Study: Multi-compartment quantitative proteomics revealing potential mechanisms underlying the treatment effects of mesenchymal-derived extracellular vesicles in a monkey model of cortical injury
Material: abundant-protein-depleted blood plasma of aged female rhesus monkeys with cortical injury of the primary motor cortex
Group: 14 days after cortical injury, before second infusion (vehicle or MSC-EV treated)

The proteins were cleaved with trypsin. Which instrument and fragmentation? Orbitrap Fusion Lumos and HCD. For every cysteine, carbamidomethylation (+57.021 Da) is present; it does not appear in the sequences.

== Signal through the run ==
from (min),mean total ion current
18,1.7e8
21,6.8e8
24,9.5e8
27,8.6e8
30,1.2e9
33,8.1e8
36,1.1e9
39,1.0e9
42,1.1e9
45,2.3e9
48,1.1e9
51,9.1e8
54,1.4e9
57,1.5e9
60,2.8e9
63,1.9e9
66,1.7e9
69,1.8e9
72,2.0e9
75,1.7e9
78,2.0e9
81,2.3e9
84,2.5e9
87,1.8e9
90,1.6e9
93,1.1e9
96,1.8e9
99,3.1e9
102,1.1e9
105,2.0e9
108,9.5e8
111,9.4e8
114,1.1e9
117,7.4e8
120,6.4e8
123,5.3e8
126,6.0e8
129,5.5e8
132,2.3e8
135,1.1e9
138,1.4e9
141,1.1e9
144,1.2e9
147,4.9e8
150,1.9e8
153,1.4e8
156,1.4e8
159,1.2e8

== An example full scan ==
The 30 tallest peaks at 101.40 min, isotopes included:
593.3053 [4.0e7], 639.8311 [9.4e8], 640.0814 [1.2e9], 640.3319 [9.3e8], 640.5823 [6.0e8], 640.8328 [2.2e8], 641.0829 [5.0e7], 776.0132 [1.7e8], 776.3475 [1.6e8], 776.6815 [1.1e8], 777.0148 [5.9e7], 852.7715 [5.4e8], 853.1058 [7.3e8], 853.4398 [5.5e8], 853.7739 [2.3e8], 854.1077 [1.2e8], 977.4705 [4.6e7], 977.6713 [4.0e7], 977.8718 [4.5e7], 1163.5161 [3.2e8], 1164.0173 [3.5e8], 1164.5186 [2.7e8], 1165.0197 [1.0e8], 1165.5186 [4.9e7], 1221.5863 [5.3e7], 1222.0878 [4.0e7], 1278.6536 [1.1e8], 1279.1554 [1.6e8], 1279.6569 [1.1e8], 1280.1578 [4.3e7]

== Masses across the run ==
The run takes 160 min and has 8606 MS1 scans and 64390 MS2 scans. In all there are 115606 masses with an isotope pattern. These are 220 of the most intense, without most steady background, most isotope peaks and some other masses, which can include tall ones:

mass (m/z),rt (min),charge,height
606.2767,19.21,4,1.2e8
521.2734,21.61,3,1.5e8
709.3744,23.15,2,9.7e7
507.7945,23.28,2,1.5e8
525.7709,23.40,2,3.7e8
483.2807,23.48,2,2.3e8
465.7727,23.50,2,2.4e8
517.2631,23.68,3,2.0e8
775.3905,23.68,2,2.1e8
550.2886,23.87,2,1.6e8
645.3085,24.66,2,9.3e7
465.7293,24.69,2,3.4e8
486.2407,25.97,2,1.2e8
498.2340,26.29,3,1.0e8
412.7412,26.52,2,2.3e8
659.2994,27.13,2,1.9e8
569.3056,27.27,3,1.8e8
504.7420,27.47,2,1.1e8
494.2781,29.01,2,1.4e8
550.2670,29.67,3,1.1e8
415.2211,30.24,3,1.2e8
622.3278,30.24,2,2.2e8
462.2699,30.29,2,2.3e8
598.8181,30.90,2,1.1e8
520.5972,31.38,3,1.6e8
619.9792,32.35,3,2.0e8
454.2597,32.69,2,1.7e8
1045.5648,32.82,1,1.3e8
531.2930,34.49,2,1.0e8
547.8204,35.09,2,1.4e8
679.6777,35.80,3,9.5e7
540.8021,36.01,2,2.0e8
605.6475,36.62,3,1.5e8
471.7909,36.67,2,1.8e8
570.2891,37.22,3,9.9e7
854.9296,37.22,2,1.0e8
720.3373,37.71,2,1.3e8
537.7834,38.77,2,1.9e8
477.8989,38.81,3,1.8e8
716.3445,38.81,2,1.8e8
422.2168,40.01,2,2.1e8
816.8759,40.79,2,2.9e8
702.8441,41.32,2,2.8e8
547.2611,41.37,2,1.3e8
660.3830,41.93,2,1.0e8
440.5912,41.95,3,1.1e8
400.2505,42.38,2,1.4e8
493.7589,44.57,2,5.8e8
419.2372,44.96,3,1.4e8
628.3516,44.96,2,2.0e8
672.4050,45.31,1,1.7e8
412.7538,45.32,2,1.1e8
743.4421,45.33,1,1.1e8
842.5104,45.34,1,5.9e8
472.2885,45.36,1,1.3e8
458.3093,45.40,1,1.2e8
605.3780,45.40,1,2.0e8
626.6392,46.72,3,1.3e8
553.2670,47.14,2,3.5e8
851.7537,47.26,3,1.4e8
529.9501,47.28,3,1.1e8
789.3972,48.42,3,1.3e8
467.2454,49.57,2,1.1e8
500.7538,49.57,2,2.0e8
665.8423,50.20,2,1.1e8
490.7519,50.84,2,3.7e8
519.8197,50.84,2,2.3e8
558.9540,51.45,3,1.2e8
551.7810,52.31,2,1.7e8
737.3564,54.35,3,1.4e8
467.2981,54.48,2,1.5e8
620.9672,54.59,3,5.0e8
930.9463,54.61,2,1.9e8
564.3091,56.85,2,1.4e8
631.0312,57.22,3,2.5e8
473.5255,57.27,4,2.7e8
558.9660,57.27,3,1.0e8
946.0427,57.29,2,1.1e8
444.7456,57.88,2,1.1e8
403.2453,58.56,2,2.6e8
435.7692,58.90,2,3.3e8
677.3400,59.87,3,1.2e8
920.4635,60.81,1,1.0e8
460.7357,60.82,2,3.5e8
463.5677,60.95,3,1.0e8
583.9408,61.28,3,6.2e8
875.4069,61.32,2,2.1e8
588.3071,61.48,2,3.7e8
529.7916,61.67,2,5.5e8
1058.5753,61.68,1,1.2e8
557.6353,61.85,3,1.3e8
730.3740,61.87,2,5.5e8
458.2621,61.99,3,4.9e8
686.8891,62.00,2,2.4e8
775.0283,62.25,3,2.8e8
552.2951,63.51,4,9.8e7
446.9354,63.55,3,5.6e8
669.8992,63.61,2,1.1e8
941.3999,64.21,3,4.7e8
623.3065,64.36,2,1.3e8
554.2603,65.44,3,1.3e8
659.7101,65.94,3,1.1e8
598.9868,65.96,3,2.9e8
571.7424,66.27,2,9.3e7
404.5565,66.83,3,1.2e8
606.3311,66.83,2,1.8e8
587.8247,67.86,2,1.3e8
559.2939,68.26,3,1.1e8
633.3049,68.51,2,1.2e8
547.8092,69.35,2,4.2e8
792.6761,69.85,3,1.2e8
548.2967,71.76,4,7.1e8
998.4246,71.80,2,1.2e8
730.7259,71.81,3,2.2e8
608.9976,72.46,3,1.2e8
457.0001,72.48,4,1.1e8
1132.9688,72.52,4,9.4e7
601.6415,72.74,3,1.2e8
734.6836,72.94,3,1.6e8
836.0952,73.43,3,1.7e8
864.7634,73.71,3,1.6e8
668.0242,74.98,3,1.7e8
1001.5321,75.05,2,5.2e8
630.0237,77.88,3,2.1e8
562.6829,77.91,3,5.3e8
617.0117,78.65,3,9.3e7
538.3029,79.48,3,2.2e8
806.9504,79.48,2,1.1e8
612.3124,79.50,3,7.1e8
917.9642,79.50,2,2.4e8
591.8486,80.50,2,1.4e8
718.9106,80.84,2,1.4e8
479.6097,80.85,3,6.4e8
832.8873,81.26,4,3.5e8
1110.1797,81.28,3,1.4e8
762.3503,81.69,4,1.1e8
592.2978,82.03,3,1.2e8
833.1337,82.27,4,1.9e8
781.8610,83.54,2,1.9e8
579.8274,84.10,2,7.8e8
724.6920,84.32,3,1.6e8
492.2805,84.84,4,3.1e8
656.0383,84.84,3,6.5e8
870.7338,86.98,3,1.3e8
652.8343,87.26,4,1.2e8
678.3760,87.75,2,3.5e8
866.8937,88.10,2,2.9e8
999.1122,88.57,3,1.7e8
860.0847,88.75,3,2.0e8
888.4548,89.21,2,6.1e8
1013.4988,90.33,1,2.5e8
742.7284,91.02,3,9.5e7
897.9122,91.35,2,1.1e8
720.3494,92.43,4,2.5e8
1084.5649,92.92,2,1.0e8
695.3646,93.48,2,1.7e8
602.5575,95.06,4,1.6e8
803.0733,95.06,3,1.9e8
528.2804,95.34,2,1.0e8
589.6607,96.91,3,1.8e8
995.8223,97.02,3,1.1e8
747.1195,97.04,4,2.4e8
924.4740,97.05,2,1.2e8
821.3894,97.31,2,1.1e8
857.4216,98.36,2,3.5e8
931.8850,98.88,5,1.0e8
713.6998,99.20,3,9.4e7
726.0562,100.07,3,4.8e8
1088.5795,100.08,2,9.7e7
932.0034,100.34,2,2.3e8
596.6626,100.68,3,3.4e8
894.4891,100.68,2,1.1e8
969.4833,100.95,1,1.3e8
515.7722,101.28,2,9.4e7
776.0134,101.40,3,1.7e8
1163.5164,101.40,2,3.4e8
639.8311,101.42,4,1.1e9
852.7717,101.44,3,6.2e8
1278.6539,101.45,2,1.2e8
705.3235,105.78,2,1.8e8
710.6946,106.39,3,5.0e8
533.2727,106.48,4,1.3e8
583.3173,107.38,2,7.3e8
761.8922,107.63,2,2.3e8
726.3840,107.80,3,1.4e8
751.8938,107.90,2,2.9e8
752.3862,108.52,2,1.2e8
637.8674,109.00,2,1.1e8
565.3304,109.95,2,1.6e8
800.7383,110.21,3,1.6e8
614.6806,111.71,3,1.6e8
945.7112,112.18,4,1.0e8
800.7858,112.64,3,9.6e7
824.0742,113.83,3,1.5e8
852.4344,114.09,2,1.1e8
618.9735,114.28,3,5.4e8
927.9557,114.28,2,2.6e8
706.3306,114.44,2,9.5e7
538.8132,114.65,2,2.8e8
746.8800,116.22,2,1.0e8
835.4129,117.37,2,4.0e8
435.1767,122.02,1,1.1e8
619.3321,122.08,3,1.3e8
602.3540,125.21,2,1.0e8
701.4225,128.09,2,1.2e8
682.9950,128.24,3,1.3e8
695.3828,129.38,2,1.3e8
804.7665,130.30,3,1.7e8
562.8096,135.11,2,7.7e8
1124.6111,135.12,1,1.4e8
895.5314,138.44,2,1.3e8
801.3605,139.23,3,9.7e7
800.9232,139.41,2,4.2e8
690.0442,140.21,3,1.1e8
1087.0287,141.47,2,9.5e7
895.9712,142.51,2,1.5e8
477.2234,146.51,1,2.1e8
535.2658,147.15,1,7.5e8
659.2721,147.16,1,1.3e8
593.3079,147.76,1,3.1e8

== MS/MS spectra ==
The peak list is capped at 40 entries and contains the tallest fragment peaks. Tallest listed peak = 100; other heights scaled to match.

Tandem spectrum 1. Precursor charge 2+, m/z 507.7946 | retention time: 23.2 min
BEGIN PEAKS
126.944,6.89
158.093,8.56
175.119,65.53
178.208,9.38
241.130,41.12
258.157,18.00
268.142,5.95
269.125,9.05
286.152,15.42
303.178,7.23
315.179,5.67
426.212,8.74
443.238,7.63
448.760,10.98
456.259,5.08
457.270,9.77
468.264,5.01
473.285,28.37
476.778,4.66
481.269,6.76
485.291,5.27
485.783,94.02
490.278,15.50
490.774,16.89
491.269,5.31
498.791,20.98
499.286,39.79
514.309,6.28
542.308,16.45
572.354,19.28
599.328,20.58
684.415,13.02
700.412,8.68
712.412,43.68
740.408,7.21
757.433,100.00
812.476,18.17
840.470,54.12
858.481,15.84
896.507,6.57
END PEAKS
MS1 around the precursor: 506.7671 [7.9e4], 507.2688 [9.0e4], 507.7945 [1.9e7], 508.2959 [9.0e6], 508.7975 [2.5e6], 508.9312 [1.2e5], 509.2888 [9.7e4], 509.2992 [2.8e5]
Best match: TRGQVGLQR, 99%
Assignments:
158.093 y1-NH3
175.119 y1
241.130 b2-NH3
258.157 b2
286.152 y2-NH3
303.178 y2
315.179 b3
426.212 b4-NH3
443.238 b4
448.760 y8-NH3(2+)
456.259 y4-NH3
457.270 y8(2+)
473.285 y4
498.791 parent-H2O(2+)
499.286 parent-NH3(2+)
514.309 a5
542.308 b5
572.354 y5
599.328 b6
684.415 a7
700.412 y6
712.412 b7
740.408 y7-NH3
757.433 y7
812.476 a8
840.470 b8
896.507 y8-NH3

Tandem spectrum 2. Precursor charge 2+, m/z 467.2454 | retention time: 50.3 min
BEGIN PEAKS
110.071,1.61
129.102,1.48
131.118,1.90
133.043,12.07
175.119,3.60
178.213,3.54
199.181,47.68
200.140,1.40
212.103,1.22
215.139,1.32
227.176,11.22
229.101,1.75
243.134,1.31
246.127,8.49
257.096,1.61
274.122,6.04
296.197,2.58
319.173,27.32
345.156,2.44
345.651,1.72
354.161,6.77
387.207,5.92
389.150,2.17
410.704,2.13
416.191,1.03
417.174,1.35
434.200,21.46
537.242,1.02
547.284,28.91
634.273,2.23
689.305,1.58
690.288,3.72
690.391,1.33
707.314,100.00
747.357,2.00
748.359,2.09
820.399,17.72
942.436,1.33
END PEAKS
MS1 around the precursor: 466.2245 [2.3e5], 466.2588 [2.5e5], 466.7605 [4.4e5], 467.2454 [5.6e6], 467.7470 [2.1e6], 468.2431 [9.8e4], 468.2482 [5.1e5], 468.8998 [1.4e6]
Best match: LLCLDGSR, 99%
Assignments:
133.043 C(cam) immonium
175.119 y1
199.181 a2
227.176 b2
246.127 int LC-CO
274.122 int LC
319.173 y3
345.156 y6-H2O(2+)
345.651 y6-NH3(2+)
354.161 y6(2+)
387.207 b3
389.150 int CLD
410.704 y7(2+)
416.191 y4-H2O
417.174 y4-NH3
434.200 y4
547.284 y5
689.305 y6-H2O
690.288 y6-NH3
707.314 y6
820.399 y7

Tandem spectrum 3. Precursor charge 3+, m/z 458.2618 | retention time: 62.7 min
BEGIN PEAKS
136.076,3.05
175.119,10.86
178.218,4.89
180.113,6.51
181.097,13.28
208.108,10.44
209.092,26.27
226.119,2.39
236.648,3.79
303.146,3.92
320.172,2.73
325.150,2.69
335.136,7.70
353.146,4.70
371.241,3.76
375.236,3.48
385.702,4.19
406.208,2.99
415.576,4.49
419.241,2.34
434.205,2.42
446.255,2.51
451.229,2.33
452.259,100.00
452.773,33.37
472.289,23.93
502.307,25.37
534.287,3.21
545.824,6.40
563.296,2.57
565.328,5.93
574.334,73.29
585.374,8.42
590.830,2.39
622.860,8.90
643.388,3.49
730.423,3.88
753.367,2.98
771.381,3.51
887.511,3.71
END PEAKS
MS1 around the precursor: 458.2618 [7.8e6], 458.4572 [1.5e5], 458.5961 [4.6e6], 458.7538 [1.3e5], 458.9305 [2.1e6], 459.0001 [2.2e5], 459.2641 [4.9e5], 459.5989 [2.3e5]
Best match: QPGSVYRLPSLR, 99%
Assignments:
136.076 Y immonium
175.119 y1
208.108 b2-H2O
209.092 b2-NH3
226.119 b2
236.648 y4(2+)
320.172 int YR
353.146 b4-NH3
371.241 y6(2+)
375.236 y3
385.702 b7-H2O(2+)
415.576 y11(3+)
419.241 int VYR
451.229 b5-H2O
452.259 parent-H2O(3+)
452.773 y7(2+)
472.289 y4
502.307 y8(2+)
534.287 b10-H2O(2+)
545.824 y9(2+)
565.328 y10-H2O(2+)
574.334 y10(2+)
585.374 y5
590.830 b11-H2O(2+)
622.860 y11(2+)
771.381 b7-NH3
887.511 y7-NH3

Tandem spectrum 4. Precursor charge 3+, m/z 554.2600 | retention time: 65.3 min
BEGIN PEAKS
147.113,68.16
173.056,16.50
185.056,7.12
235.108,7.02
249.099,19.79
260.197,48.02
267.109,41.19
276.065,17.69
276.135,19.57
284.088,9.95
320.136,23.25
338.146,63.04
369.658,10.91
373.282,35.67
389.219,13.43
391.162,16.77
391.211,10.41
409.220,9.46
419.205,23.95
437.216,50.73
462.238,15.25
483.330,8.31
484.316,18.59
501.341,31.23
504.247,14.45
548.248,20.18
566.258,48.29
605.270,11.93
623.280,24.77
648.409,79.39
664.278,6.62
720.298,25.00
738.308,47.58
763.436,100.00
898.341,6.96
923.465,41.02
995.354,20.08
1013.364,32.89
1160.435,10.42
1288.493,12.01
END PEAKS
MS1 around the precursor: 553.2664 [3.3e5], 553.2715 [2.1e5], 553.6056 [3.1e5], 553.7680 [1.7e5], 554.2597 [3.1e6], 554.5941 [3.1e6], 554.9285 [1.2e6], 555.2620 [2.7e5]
Best match: EHAVEGDCDFQLLK, 99%
Assignments:
147.113 y1
173.056 int GD
249.099 b2-H2O
260.197 y2
267.109 b2
276.065 int DC
276.135 int FQ
320.136 b3-H2O
338.146 b3
369.658 b7(2+)
373.282 y3
389.219 int FQL
391.162 int DFQ
409.220 a4
419.205 b4-H2O
437.216 b4
462.238 y7(2+)
483.330 y4-H2O
484.316 y4-NH3
501.341 y4
504.247 int DFQL
566.258 b5
605.270 b6-H2O
623.280 b6
648.409 y5
720.298 b7-H2O
738.308 b7
763.436 y6
898.341 b8
923.465 y7
995.354 b9-H2O
1013.364 b9
1160.435 b10
1288.493 b11

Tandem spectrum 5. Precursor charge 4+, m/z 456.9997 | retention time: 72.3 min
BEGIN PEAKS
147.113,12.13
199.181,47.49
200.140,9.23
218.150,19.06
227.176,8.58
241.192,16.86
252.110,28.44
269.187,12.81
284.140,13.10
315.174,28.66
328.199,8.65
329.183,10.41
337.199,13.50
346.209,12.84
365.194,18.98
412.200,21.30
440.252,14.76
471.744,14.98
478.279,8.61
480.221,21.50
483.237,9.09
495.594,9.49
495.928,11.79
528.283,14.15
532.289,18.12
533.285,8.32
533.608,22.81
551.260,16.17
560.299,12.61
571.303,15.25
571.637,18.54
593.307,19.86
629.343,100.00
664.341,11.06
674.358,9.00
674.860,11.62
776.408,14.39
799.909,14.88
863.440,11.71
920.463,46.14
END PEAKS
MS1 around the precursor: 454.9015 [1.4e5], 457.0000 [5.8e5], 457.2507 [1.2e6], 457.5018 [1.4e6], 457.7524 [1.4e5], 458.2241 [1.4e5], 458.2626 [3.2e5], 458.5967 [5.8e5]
Best match: ILGGHLDAKGSFPWQAK, 99%
Assignments:
147.113 y1
199.181 a2
200.140 y2-H2O
218.150 y2
227.176 b2
252.110 int GGH
284.140 int PW
315.174 y5(2+)
328.199 y3-H2O
329.183 y3-NH3
346.209 y3
365.194 int LGGH
412.200 int PWQ
478.279 b5
483.237 int PWQA
495.594 y13(3+)
495.928 y13(3+) iso1
532.289 y4
533.608 y15(3+)
560.299 y10(2+)
571.303 y16(3+)
571.637 y16(3+) iso1
629.343 y5
674.358 y12(2+)
674.860 y12(2+) iso1
776.408 y6
799.909 y15(2+)
863.440 y7
920.463 y8

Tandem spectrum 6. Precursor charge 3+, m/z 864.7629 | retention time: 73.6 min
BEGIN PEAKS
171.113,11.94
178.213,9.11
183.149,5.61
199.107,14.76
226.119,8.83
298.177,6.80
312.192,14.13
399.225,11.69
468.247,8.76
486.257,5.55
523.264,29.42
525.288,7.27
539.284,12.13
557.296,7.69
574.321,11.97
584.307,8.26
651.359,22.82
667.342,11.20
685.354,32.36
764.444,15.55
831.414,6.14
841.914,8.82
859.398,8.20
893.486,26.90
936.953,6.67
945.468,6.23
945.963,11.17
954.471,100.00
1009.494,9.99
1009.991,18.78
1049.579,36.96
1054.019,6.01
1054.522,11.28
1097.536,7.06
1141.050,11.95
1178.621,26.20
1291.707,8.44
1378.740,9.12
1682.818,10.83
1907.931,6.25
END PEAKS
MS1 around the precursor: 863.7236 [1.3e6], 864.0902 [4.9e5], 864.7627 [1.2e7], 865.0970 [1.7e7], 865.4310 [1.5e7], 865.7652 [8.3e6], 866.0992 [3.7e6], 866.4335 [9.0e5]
Best match: TPLSSAQPQGSCSLEGVEIKGGSFR, 99%
Assignments:
171.113 a2
199.107 b2
226.119 int QP
298.177 int PLS
312.192 b3
399.225 b4
468.247 b5-H2O
486.257 b5
523.264 y5
525.288 y10(2+)
539.284 b6-H2O
557.296 b6
584.307 int PLSSAQ
651.359 y6
667.342 b7-H2O
685.354 b7
764.444 y7
841.914 y16(2+)
893.486 y8
945.468 y18-H2O(2+)
945.963 y18-NH3(2+)
954.471 y18(2+)
1009.494 y19-H2O(2+)
1009.991 y19-NH3(2+)
1049.579 y10
1054.019 y20(2+)
1054.522 b11
1097.536 y21(2+)
1141.050 y22(2+)
1178.621 y11
1291.707 y12
1378.740 y13
1682.818 y16
1907.931 y18

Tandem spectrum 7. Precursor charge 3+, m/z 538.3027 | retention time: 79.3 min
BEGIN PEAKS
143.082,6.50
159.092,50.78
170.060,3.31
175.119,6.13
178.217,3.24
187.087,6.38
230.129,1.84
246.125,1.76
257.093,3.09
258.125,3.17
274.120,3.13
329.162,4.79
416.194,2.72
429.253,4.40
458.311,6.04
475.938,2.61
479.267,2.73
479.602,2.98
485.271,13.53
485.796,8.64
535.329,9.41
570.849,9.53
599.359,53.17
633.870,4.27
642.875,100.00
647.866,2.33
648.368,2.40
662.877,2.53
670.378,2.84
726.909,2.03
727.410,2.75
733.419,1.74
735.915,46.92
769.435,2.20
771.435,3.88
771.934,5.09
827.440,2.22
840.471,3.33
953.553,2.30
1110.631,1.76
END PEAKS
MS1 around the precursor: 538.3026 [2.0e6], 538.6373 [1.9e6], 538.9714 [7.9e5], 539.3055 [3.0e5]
Best match: AAWSGAVLAGRDAVLR, 99%
Assignments:
143.082 b2
159.092 W immonium
175.119 y1
230.129 int AW-CO
246.125 int WS-CO
258.125 int AW
274.120 int WS
329.162 b3
416.194 b4
429.253 y8(2+)
458.311 y4
485.796 y9(2+)
535.329 y10(2+)
570.849 y11(2+)
599.359 y12(2+)
633.870 y13-H2O(2+)
642.875 y13(2+)
726.909 y14-H2O(2+)
727.410 y14-H2O(2+) iso1
735.915 y14(2+)
769.435 y7-NH3
771.435 y15(2+)
771.934 y15(2+) iso1
827.440 b9
840.471 y8-NH3
953.553 y9-NH3

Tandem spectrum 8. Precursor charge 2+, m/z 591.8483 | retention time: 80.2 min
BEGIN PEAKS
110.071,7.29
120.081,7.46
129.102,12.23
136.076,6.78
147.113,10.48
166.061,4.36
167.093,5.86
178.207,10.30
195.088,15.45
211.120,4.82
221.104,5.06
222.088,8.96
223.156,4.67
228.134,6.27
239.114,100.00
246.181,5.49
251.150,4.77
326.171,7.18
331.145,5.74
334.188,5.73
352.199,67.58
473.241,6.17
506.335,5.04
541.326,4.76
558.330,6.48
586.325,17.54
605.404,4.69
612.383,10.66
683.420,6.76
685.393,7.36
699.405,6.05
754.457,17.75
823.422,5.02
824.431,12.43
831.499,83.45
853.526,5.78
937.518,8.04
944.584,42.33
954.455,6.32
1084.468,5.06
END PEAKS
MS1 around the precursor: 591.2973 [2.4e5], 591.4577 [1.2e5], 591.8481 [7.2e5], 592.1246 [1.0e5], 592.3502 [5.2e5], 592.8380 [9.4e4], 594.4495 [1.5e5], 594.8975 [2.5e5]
Best match: THLPEVFLVK, 99%
Assignments:
110.071 H immonium
120.081 F immonium
129.102 y1-H2O
147.113 y1
211.120 a2
221.104 b2-H2O
223.156 int HL-CO
239.114 b2
246.181 y2
251.150 int HL
326.171 int PEV
334.188 b3-H2O
352.199 b3
473.241 int PEVF
506.335 y4
541.326 y9(2+)
586.325 int PEVFL
605.404 y5
685.393 int PEVFLV
824.431 b7
831.499 y7
937.518 b8
944.584 y8

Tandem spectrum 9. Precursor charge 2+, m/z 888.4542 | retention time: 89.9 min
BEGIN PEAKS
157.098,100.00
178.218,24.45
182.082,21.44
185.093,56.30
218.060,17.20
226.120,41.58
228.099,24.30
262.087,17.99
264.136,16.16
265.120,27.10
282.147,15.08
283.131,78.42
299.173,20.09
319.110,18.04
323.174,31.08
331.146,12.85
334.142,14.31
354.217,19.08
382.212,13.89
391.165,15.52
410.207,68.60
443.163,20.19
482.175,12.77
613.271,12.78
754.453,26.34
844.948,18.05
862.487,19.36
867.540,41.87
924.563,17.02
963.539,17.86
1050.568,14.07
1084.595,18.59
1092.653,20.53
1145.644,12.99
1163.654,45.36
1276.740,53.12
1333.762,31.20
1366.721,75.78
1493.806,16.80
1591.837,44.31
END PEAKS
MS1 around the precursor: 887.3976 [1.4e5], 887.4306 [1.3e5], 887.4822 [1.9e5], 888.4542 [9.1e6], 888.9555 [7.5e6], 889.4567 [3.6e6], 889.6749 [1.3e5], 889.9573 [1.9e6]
Best match: SPPQPQKVTSLLGCTY, 99%
Assignments:
157.098 a2
182.082 y1
185.093 b2
218.060 int GC
226.120 int PQ
262.087 int CT
264.136 b3-H2O
265.120 y2-H2O
282.147 b3
283.131 y2
319.110 int GCT
323.174 int PPQ
331.146 int LGC
354.217 int PQK
382.212 a4
410.207 b4
443.163 y3
482.175 y4-H2O
613.271 y5
844.948 y15(2+)
862.487 b8
963.539 b9
1050.568 b10
1145.644 b11-H2O
1163.654 b11
1276.740 b12
1333.762 b13
1366.721 y12
1493.806 b14
1591.837 y14

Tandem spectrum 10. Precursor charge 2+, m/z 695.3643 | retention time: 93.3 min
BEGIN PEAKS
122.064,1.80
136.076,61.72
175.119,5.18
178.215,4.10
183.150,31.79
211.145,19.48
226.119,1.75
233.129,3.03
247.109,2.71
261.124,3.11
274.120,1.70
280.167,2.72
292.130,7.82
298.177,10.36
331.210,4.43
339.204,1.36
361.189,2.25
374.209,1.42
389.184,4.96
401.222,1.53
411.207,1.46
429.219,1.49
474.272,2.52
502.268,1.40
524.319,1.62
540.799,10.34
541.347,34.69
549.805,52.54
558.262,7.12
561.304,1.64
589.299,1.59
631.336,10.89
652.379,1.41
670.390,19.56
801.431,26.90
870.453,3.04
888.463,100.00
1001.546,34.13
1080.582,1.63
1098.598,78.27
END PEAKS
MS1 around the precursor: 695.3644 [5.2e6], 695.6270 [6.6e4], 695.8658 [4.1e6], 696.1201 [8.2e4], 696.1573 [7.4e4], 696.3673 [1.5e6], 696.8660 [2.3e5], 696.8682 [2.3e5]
Best match: GAYPLSMEPIGVR, 99%
Assignments:
136.076 Y immonium
175.119 y1
183.150 int PL-CO
211.145 int PL
233.129 int YP-CO
261.124 int YP
274.120 b3-H2O
280.167 int PLS-H2O
292.130 b3
298.177 int PLS
331.210 y3
361.189 a4
374.209 int YPL
389.184 b4
401.222 y7(2+)
429.219 int PLSM
474.272 a5
502.268 b5
524.319 y5-NH3
540.799 y10-H2O(2+)
541.347 y5
549.805 y10(2+)
558.262 int PLSME
561.304 a6
589.299 b6
631.336 y11(2+)
652.379 y6-H2O
670.390 y6
801.431 y7
870.453 y8-H2O
888.463 y8
1001.546 y9
1080.582 y10-H2O
1098.598 y10

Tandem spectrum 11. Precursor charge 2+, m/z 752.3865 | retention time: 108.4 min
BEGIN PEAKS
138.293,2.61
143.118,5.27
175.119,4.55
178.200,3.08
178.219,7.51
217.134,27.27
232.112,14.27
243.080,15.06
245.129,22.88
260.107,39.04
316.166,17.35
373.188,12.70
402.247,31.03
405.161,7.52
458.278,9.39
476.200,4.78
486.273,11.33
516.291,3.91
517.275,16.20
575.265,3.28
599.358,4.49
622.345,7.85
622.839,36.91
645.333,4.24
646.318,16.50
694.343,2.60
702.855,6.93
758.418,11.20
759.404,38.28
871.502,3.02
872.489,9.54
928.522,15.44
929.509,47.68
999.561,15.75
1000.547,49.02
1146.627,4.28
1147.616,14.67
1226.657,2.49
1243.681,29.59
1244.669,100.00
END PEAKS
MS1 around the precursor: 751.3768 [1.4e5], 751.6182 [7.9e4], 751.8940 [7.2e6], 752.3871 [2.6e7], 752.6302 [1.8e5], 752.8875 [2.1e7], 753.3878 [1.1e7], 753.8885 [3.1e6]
Best match: VCPFAGILEN[Deamidated]GAVR, 99%
Assignments:
175.119 y1
217.134 int PF-CO
232.112 a2
245.129 int PF
260.107 b2
316.166 int PFA
373.188 int PFAG
402.247 y4
405.161 int CPF
476.200 int CPFA
486.273 int PFAGI
517.275 y5
575.265 b5
599.358 int PFAGIL
622.839 y12(2+)
646.318 y6
694.343 y13-NH3(2+)
702.855 y13(2+)
759.404 y7
872.489 y8
929.509 y9
1000.547 y10
1147.616 y11
1226.657 y12-H2O
1244.669 y12

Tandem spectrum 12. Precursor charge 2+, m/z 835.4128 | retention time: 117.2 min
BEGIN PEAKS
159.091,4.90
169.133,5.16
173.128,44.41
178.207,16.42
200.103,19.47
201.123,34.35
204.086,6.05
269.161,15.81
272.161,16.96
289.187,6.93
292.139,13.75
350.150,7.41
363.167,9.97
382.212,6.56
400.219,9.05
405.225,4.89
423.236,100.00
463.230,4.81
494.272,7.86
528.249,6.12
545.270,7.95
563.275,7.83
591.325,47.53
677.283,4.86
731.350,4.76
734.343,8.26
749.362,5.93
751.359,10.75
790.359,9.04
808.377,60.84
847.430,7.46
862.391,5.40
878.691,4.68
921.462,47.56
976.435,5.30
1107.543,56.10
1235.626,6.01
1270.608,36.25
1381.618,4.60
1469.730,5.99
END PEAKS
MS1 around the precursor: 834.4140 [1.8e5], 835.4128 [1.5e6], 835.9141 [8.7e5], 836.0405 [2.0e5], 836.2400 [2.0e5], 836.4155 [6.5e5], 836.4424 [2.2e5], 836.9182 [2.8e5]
Best match: SIAQYWLGCPAPGHL, 99%
Assignments:
159.091 W immonium
173.128 a2
200.103 int AQ
201.123 b2
269.161 y2
272.161 b3
292.139 int PGH
350.150 int YW
363.167 int AQY
382.212 b4-H2O
400.219 b4
405.225 y4-H2O
423.236 y4
494.272 y5
545.270 b5-H2O
591.325 y6
731.350 b6-H2O
749.362 b6
751.359 y7
808.377 y8
921.462 y9
1107.543 y10
1270.608 y11

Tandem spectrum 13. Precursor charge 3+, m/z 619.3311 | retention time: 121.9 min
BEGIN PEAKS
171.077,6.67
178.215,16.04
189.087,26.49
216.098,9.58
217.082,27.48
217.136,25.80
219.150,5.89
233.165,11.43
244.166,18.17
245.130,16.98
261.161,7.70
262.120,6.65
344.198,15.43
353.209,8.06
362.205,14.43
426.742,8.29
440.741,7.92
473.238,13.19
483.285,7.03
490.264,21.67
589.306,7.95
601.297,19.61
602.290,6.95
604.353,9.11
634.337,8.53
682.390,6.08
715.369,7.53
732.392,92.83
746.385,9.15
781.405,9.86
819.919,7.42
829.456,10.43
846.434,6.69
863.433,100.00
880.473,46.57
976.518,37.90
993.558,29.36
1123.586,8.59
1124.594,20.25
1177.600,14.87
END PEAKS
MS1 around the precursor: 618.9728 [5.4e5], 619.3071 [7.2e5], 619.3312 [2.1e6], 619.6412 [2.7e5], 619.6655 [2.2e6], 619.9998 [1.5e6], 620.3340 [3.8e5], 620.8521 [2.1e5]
Best match: FNKPFVFLMIEQNTK, 99%
Assignments:
216.098 int NT
217.136 int PF-CO
233.165 int FL-CO
245.130 int PF
261.161 int FL
262.120 b2
344.198 y3-H2O
362.205 y3
440.741 b7(2+)
473.238 y4-NH3
490.264 y4
601.297 y5-H2O
604.353 int PFVFL
634.337 b5
715.369 y6-NH3
732.392 y6
846.434 b14-H2O(2+)
863.433 y7
880.473 b7
976.518 y8
993.558 b8
1123.586 y9
1124.594 b9

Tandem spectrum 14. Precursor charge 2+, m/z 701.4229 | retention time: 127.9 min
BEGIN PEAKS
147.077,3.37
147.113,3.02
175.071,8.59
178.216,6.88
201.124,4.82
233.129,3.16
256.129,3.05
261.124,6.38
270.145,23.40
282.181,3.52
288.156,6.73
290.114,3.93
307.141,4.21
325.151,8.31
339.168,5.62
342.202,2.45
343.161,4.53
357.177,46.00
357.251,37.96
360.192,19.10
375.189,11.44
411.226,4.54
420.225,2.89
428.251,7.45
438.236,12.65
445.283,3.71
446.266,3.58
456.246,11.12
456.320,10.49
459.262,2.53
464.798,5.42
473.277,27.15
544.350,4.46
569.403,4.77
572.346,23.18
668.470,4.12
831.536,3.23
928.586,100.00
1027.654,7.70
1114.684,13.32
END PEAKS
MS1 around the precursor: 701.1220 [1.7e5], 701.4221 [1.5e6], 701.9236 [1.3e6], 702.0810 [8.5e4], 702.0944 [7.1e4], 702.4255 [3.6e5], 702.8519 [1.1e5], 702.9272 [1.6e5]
Best match: SSLSVPYVIVPLK, 99%
Assignments:
147.077 a2
147.113 y1
175.071 b2
201.124 int SL
233.129 int PY-CO
261.124 int PY
270.145 b3-H2O
288.156 b3
357.177 b4-H2O
357.251 y3
360.192 int VPY
375.189 b4
456.246 b5-H2O
456.320 y4
459.262 int VPYV
464.798 y8(2+)
473.277 int PYVI
569.403 y5
572.346 int PYVIV
668.470 y6
831.536 y7
928.586 y8
1027.654 y9
1114.684 y10

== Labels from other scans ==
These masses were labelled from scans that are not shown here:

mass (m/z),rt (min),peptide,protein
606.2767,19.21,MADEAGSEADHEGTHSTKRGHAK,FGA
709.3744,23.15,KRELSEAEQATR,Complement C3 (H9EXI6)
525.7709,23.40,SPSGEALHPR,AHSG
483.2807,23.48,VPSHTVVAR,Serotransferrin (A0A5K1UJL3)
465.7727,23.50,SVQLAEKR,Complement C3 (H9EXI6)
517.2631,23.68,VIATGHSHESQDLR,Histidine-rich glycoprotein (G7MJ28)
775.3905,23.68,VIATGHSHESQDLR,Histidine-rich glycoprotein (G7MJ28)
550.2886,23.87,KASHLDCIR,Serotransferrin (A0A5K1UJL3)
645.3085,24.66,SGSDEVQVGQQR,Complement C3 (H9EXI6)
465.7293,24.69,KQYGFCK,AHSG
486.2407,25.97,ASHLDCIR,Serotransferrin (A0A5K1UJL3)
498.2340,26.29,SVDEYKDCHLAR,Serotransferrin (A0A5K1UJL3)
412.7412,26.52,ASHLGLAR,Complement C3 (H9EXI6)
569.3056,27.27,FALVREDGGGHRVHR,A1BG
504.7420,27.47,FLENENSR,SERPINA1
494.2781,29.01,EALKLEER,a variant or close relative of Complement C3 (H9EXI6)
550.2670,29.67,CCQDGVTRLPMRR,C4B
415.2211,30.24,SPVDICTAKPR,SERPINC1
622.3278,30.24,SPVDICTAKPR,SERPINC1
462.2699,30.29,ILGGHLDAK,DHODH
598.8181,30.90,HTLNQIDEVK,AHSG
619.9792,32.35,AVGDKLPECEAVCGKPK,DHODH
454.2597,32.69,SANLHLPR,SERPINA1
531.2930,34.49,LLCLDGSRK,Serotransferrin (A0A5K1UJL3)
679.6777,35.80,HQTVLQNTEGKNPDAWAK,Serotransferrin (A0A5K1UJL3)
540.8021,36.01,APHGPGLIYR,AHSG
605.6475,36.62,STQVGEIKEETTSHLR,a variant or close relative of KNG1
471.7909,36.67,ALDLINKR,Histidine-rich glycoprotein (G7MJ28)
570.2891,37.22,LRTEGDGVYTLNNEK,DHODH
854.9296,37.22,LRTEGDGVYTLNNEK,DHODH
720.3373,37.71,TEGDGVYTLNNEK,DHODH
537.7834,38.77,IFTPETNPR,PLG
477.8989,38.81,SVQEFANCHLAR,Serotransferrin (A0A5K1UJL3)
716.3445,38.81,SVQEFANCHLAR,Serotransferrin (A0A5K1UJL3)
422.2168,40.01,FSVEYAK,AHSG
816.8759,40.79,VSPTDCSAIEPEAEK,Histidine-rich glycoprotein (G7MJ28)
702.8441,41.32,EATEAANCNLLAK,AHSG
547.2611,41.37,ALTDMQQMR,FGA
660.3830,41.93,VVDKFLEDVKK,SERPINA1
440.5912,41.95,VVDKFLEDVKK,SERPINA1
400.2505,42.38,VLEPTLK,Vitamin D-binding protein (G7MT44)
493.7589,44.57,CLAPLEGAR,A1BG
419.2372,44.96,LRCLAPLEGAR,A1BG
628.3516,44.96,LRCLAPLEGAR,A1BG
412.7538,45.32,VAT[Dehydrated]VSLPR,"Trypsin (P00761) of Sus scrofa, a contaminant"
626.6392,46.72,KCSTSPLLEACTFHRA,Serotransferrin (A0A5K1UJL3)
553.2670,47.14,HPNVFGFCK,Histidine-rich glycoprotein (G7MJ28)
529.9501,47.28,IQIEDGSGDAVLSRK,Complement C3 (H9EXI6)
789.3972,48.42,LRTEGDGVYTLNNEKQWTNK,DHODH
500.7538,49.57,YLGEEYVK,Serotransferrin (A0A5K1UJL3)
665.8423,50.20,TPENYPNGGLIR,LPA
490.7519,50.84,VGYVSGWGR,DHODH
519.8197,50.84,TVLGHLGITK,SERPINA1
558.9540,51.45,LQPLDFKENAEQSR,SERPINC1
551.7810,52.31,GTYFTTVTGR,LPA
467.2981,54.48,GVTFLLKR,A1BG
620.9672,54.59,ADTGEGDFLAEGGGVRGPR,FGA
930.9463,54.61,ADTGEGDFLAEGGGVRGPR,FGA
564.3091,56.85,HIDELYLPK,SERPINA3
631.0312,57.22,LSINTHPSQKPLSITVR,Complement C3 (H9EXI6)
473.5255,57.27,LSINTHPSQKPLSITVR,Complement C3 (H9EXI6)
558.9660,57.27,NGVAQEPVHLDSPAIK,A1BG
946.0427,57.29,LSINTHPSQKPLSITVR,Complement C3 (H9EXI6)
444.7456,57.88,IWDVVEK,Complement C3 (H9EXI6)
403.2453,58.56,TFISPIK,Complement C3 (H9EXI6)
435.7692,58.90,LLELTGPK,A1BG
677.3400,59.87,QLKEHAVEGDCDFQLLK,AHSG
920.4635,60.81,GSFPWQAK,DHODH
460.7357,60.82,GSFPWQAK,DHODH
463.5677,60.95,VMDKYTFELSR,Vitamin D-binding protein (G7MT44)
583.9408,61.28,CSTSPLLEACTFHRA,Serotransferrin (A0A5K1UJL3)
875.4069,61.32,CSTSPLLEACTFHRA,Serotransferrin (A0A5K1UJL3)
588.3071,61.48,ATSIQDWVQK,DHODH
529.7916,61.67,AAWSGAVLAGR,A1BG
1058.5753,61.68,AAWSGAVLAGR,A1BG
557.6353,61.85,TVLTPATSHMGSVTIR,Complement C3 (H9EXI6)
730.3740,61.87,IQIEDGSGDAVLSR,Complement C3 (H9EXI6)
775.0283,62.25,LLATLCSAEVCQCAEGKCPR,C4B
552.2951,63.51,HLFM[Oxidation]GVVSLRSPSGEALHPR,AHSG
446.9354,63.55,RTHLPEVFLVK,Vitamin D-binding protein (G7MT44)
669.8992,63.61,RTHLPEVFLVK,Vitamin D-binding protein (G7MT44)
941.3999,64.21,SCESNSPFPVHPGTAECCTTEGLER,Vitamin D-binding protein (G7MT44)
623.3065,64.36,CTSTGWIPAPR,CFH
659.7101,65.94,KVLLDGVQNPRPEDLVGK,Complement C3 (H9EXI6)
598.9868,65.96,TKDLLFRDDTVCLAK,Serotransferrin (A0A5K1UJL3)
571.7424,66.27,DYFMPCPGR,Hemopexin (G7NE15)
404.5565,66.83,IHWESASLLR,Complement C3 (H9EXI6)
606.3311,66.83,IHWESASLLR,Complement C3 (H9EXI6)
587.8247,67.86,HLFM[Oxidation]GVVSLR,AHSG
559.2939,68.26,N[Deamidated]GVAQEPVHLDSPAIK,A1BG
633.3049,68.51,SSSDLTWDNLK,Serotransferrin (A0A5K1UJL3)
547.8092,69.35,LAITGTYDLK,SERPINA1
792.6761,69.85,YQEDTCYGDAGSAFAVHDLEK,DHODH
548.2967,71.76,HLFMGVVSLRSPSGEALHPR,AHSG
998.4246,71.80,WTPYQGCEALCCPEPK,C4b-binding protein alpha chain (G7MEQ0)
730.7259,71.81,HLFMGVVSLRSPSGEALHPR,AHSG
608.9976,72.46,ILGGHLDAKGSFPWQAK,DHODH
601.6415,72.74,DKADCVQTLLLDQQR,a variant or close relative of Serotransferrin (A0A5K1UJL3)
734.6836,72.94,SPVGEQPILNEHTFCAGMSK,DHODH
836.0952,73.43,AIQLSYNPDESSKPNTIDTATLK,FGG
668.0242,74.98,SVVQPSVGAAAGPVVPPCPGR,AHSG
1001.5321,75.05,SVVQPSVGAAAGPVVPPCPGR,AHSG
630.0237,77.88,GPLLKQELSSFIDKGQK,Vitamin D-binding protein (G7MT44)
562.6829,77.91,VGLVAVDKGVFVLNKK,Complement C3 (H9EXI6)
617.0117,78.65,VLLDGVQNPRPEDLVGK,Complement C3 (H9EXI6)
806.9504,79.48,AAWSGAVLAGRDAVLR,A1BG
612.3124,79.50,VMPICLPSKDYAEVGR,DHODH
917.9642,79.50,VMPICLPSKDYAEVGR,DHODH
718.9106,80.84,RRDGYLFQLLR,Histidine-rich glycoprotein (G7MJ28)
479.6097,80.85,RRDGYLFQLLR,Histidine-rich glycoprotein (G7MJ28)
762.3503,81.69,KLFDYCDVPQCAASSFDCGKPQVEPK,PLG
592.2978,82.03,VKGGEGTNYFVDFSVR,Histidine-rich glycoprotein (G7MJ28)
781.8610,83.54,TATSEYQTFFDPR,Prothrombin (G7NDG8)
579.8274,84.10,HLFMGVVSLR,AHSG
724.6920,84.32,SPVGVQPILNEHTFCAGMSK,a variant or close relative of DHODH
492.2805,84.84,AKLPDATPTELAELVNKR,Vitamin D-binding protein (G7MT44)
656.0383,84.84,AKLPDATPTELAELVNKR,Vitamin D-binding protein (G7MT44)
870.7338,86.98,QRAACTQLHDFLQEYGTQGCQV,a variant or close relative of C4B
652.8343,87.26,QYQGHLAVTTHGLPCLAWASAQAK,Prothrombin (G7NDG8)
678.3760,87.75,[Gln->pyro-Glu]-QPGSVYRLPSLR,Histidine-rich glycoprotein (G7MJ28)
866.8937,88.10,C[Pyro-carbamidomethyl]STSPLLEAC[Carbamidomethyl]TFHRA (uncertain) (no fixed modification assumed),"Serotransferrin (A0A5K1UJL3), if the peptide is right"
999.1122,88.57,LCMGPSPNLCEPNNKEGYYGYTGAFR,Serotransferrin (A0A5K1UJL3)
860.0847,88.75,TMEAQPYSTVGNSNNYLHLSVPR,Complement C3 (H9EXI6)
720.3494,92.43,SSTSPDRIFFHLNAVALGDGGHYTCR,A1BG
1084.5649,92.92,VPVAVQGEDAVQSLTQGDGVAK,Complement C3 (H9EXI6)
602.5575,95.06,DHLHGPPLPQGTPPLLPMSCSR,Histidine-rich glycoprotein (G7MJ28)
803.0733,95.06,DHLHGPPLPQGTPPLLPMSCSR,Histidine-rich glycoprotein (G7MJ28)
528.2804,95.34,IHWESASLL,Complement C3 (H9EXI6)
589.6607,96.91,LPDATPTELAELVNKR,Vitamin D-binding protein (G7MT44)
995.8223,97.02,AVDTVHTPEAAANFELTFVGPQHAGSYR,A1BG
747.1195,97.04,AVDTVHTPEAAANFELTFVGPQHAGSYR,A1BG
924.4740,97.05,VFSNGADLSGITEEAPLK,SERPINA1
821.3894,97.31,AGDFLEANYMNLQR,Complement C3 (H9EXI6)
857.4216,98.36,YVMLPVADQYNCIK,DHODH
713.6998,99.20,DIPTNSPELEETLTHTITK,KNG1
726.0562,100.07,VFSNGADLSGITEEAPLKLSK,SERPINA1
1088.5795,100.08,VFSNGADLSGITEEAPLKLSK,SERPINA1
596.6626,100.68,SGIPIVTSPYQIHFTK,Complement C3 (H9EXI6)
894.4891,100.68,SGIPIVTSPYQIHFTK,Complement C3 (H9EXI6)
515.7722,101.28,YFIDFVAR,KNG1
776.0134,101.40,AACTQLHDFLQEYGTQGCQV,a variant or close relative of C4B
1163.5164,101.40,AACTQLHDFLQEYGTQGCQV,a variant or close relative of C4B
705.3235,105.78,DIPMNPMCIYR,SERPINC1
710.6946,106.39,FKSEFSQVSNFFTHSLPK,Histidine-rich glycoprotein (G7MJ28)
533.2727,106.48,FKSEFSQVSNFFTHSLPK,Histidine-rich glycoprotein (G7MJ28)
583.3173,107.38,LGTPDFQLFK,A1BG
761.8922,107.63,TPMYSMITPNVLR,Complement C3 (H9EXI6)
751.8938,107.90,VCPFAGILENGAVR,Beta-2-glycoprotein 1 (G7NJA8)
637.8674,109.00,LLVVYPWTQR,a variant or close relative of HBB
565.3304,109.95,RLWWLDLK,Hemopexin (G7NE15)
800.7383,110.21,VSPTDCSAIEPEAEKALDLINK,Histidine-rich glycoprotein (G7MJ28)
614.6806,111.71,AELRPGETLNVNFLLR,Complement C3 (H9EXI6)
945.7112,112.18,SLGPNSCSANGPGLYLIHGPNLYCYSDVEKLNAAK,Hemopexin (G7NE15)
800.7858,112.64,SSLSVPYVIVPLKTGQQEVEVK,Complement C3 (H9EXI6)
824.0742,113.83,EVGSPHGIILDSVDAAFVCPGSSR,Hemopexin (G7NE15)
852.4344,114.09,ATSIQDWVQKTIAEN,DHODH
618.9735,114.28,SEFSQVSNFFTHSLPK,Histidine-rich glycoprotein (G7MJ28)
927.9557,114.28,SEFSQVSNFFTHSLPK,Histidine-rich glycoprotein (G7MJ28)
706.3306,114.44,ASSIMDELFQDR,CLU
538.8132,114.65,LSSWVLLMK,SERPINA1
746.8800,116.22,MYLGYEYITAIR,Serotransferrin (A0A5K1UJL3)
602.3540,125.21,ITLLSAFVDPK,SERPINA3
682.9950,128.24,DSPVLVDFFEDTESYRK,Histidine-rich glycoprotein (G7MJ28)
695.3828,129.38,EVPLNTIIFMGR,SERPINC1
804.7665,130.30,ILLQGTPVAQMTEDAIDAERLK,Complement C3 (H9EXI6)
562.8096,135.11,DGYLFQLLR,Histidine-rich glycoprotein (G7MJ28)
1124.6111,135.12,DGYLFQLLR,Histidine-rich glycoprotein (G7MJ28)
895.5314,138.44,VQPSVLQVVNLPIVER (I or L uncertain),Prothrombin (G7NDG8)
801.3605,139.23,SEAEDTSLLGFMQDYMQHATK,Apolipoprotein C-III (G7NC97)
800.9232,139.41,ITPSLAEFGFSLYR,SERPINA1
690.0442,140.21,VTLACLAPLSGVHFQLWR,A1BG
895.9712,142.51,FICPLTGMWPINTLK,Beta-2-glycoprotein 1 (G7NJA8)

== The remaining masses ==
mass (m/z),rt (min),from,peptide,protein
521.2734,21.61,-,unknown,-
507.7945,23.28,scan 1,TRGQVGLQR,C4B
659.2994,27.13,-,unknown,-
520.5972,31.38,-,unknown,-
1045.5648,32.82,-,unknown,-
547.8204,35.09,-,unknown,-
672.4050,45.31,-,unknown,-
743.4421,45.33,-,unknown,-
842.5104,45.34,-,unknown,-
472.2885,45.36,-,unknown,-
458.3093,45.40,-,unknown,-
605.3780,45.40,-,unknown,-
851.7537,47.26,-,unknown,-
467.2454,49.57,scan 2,LLCLDGSR,Serotransferrin (A0A5K1UJL3)
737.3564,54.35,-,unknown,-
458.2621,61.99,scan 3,QPGSVYRLPSLR,Histidine-rich glycoprotein (G7MJ28)
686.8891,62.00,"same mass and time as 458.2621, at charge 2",QPGSVYRLPSLR,Histidine-rich glycoprotein (G7MJ28)
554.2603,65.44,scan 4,EHAVEGDCDFQLLK,AHSG
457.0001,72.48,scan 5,ILGGHLDAKGSFPWQAK,DHODH
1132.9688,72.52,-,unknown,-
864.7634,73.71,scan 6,TPLSSAQPQGSCSLEGVEIKGGSFR,Complement C2 (F6YJW2)
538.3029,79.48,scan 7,AAWSGAVLAGRDAVLR,A1BG
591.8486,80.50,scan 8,THLPEVFLVK,Vitamin D-binding protein (G7MT44)
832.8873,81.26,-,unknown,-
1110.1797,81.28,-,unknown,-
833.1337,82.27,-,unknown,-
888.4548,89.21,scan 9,SPPQPQKVTSLLGCTY,Hemopexin (G7NE15)
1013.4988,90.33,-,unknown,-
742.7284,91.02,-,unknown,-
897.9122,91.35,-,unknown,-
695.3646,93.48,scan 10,GAYPLSMEPIGVR,Ceruloplasmin (A0A1D5QT32)
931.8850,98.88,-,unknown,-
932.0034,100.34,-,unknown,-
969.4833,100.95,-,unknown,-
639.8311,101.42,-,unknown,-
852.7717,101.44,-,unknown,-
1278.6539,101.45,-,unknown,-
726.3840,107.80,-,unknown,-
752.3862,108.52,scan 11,VCPFAGILEN[Deamidated]GAVR,Beta-2-glycoprotein 1 (G7NJA8)
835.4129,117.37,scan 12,SIAQYWLGCPAPGHL,Vitronectin (G7NGJ1)
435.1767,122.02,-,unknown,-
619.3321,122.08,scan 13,FNKPFVFLMIEQNTK,SERPINA1
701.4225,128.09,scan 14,SSLSVPYVIVPLK,Complement C3 (H9EXI6)
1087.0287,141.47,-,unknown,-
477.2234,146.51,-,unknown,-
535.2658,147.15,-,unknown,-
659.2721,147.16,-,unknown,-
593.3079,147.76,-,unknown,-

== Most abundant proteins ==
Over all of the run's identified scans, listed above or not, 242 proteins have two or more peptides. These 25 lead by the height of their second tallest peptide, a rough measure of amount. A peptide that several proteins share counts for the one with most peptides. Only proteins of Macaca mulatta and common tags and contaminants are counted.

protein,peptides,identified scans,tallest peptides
"Alpha-2-HS-glycoprotein (AHSG, F6WRS6)",61,357,7.8e8 7.1e8 5.2e8
"Histidine-rich glycoprotein (EGK_11809, G7MJ28)",119,606,7.7e8 6.4e8 5.4e8
"Serotransferrin (TF, A0A5K1UJL3)",154,667,7.9e8 6.2e8 2.9e8
"Alpha-1-B glycoprotein (A1BG, F7FJQ0)",85,450,7.3e8 5.8e8 5.5e8
"Vitamin D-binding protein (GC, G7MT44)",88,349,6.5e8 5.6e8 4.7e8
"Complement C3 (C3, H9EXI6)",276,984,5.5e8 5.3e8 3.4e8
"Trypsin (P00761, Sus scrofa), a common contaminant",21,124,1.7e9 5.1e8 6.9e7
"Alpha-1-antitrypsin (SERPINA1, F6U0C8)",81,321,4.8e8 4.2e8 4.2e8
"Haptoglobin (DHODH, F6Z0R5)",79,403,7.1e8 3.7e8 3.7e8
"Complement C4-B preproprotein (C4B, H9YW54)",192,460,3.4e8 2.8e8 1.5e8
"Hemopexin (EGK_06541, G7NE15)",62,225,6.1e8 2.3e8 1.6e8
"Prothrombin (EGK_06305, G7NDG8)",66,173,2.7e8 1.9e8 1.3e8
"Antithrombin-III (SERPINC1, A0N066)",63,173,2.2e8 1.8e8 1.3e8
"Beta-2-glycoprotein 1 (EGK_08894, G7NJA8)",49,232,2.9e8 1.5e8 1.1e8
"Serpin family A member 3 (SERPINA3, F6SL92)",39,103,1.6e8 1.4e8 1.0e8
"Fibrinogen alpha chain (FGA, F6UZ60)",105,372,5.0e8 1.3e8 1.2e8
"Vitronectin (EGK_08321, G7NGJ1)",42,111,4.0e8 1.3e8 6.6e7
"Plasminogen (PLG, P12545)",143,378,1.9e8 1.1e8 8.6e7
"Apolipoprotein(a) (LPA, P14417)",68,197,1.7e8 1.1e8 7.7e7
"Cystatin kininogen-type domain-containing protein (KNG1, G7MK69)",64,169,1.5e8 9.4e7 9.4e7
"Complement factor H (CFH, H9H3P6)",160,412,1.3e8 9.3e7 6.1e7
"C4b-binding protein alpha chain (EGK_01711, G7MEQ0)",61,153,1.2e8 8.8e7 7.6e7
"Apolipoprotein C-III (EGK_06927, G7NC97)",12,36,9.7e7 8.5e7 8.3e7
"Ceruloplasmin (CP, A0A1D5QT32)",92,273,1.7e8 8.3e7 7.9e7
"Complement C2 (C2, F6YJW2)",122,247,1.6e8 8.2e7 6.8e7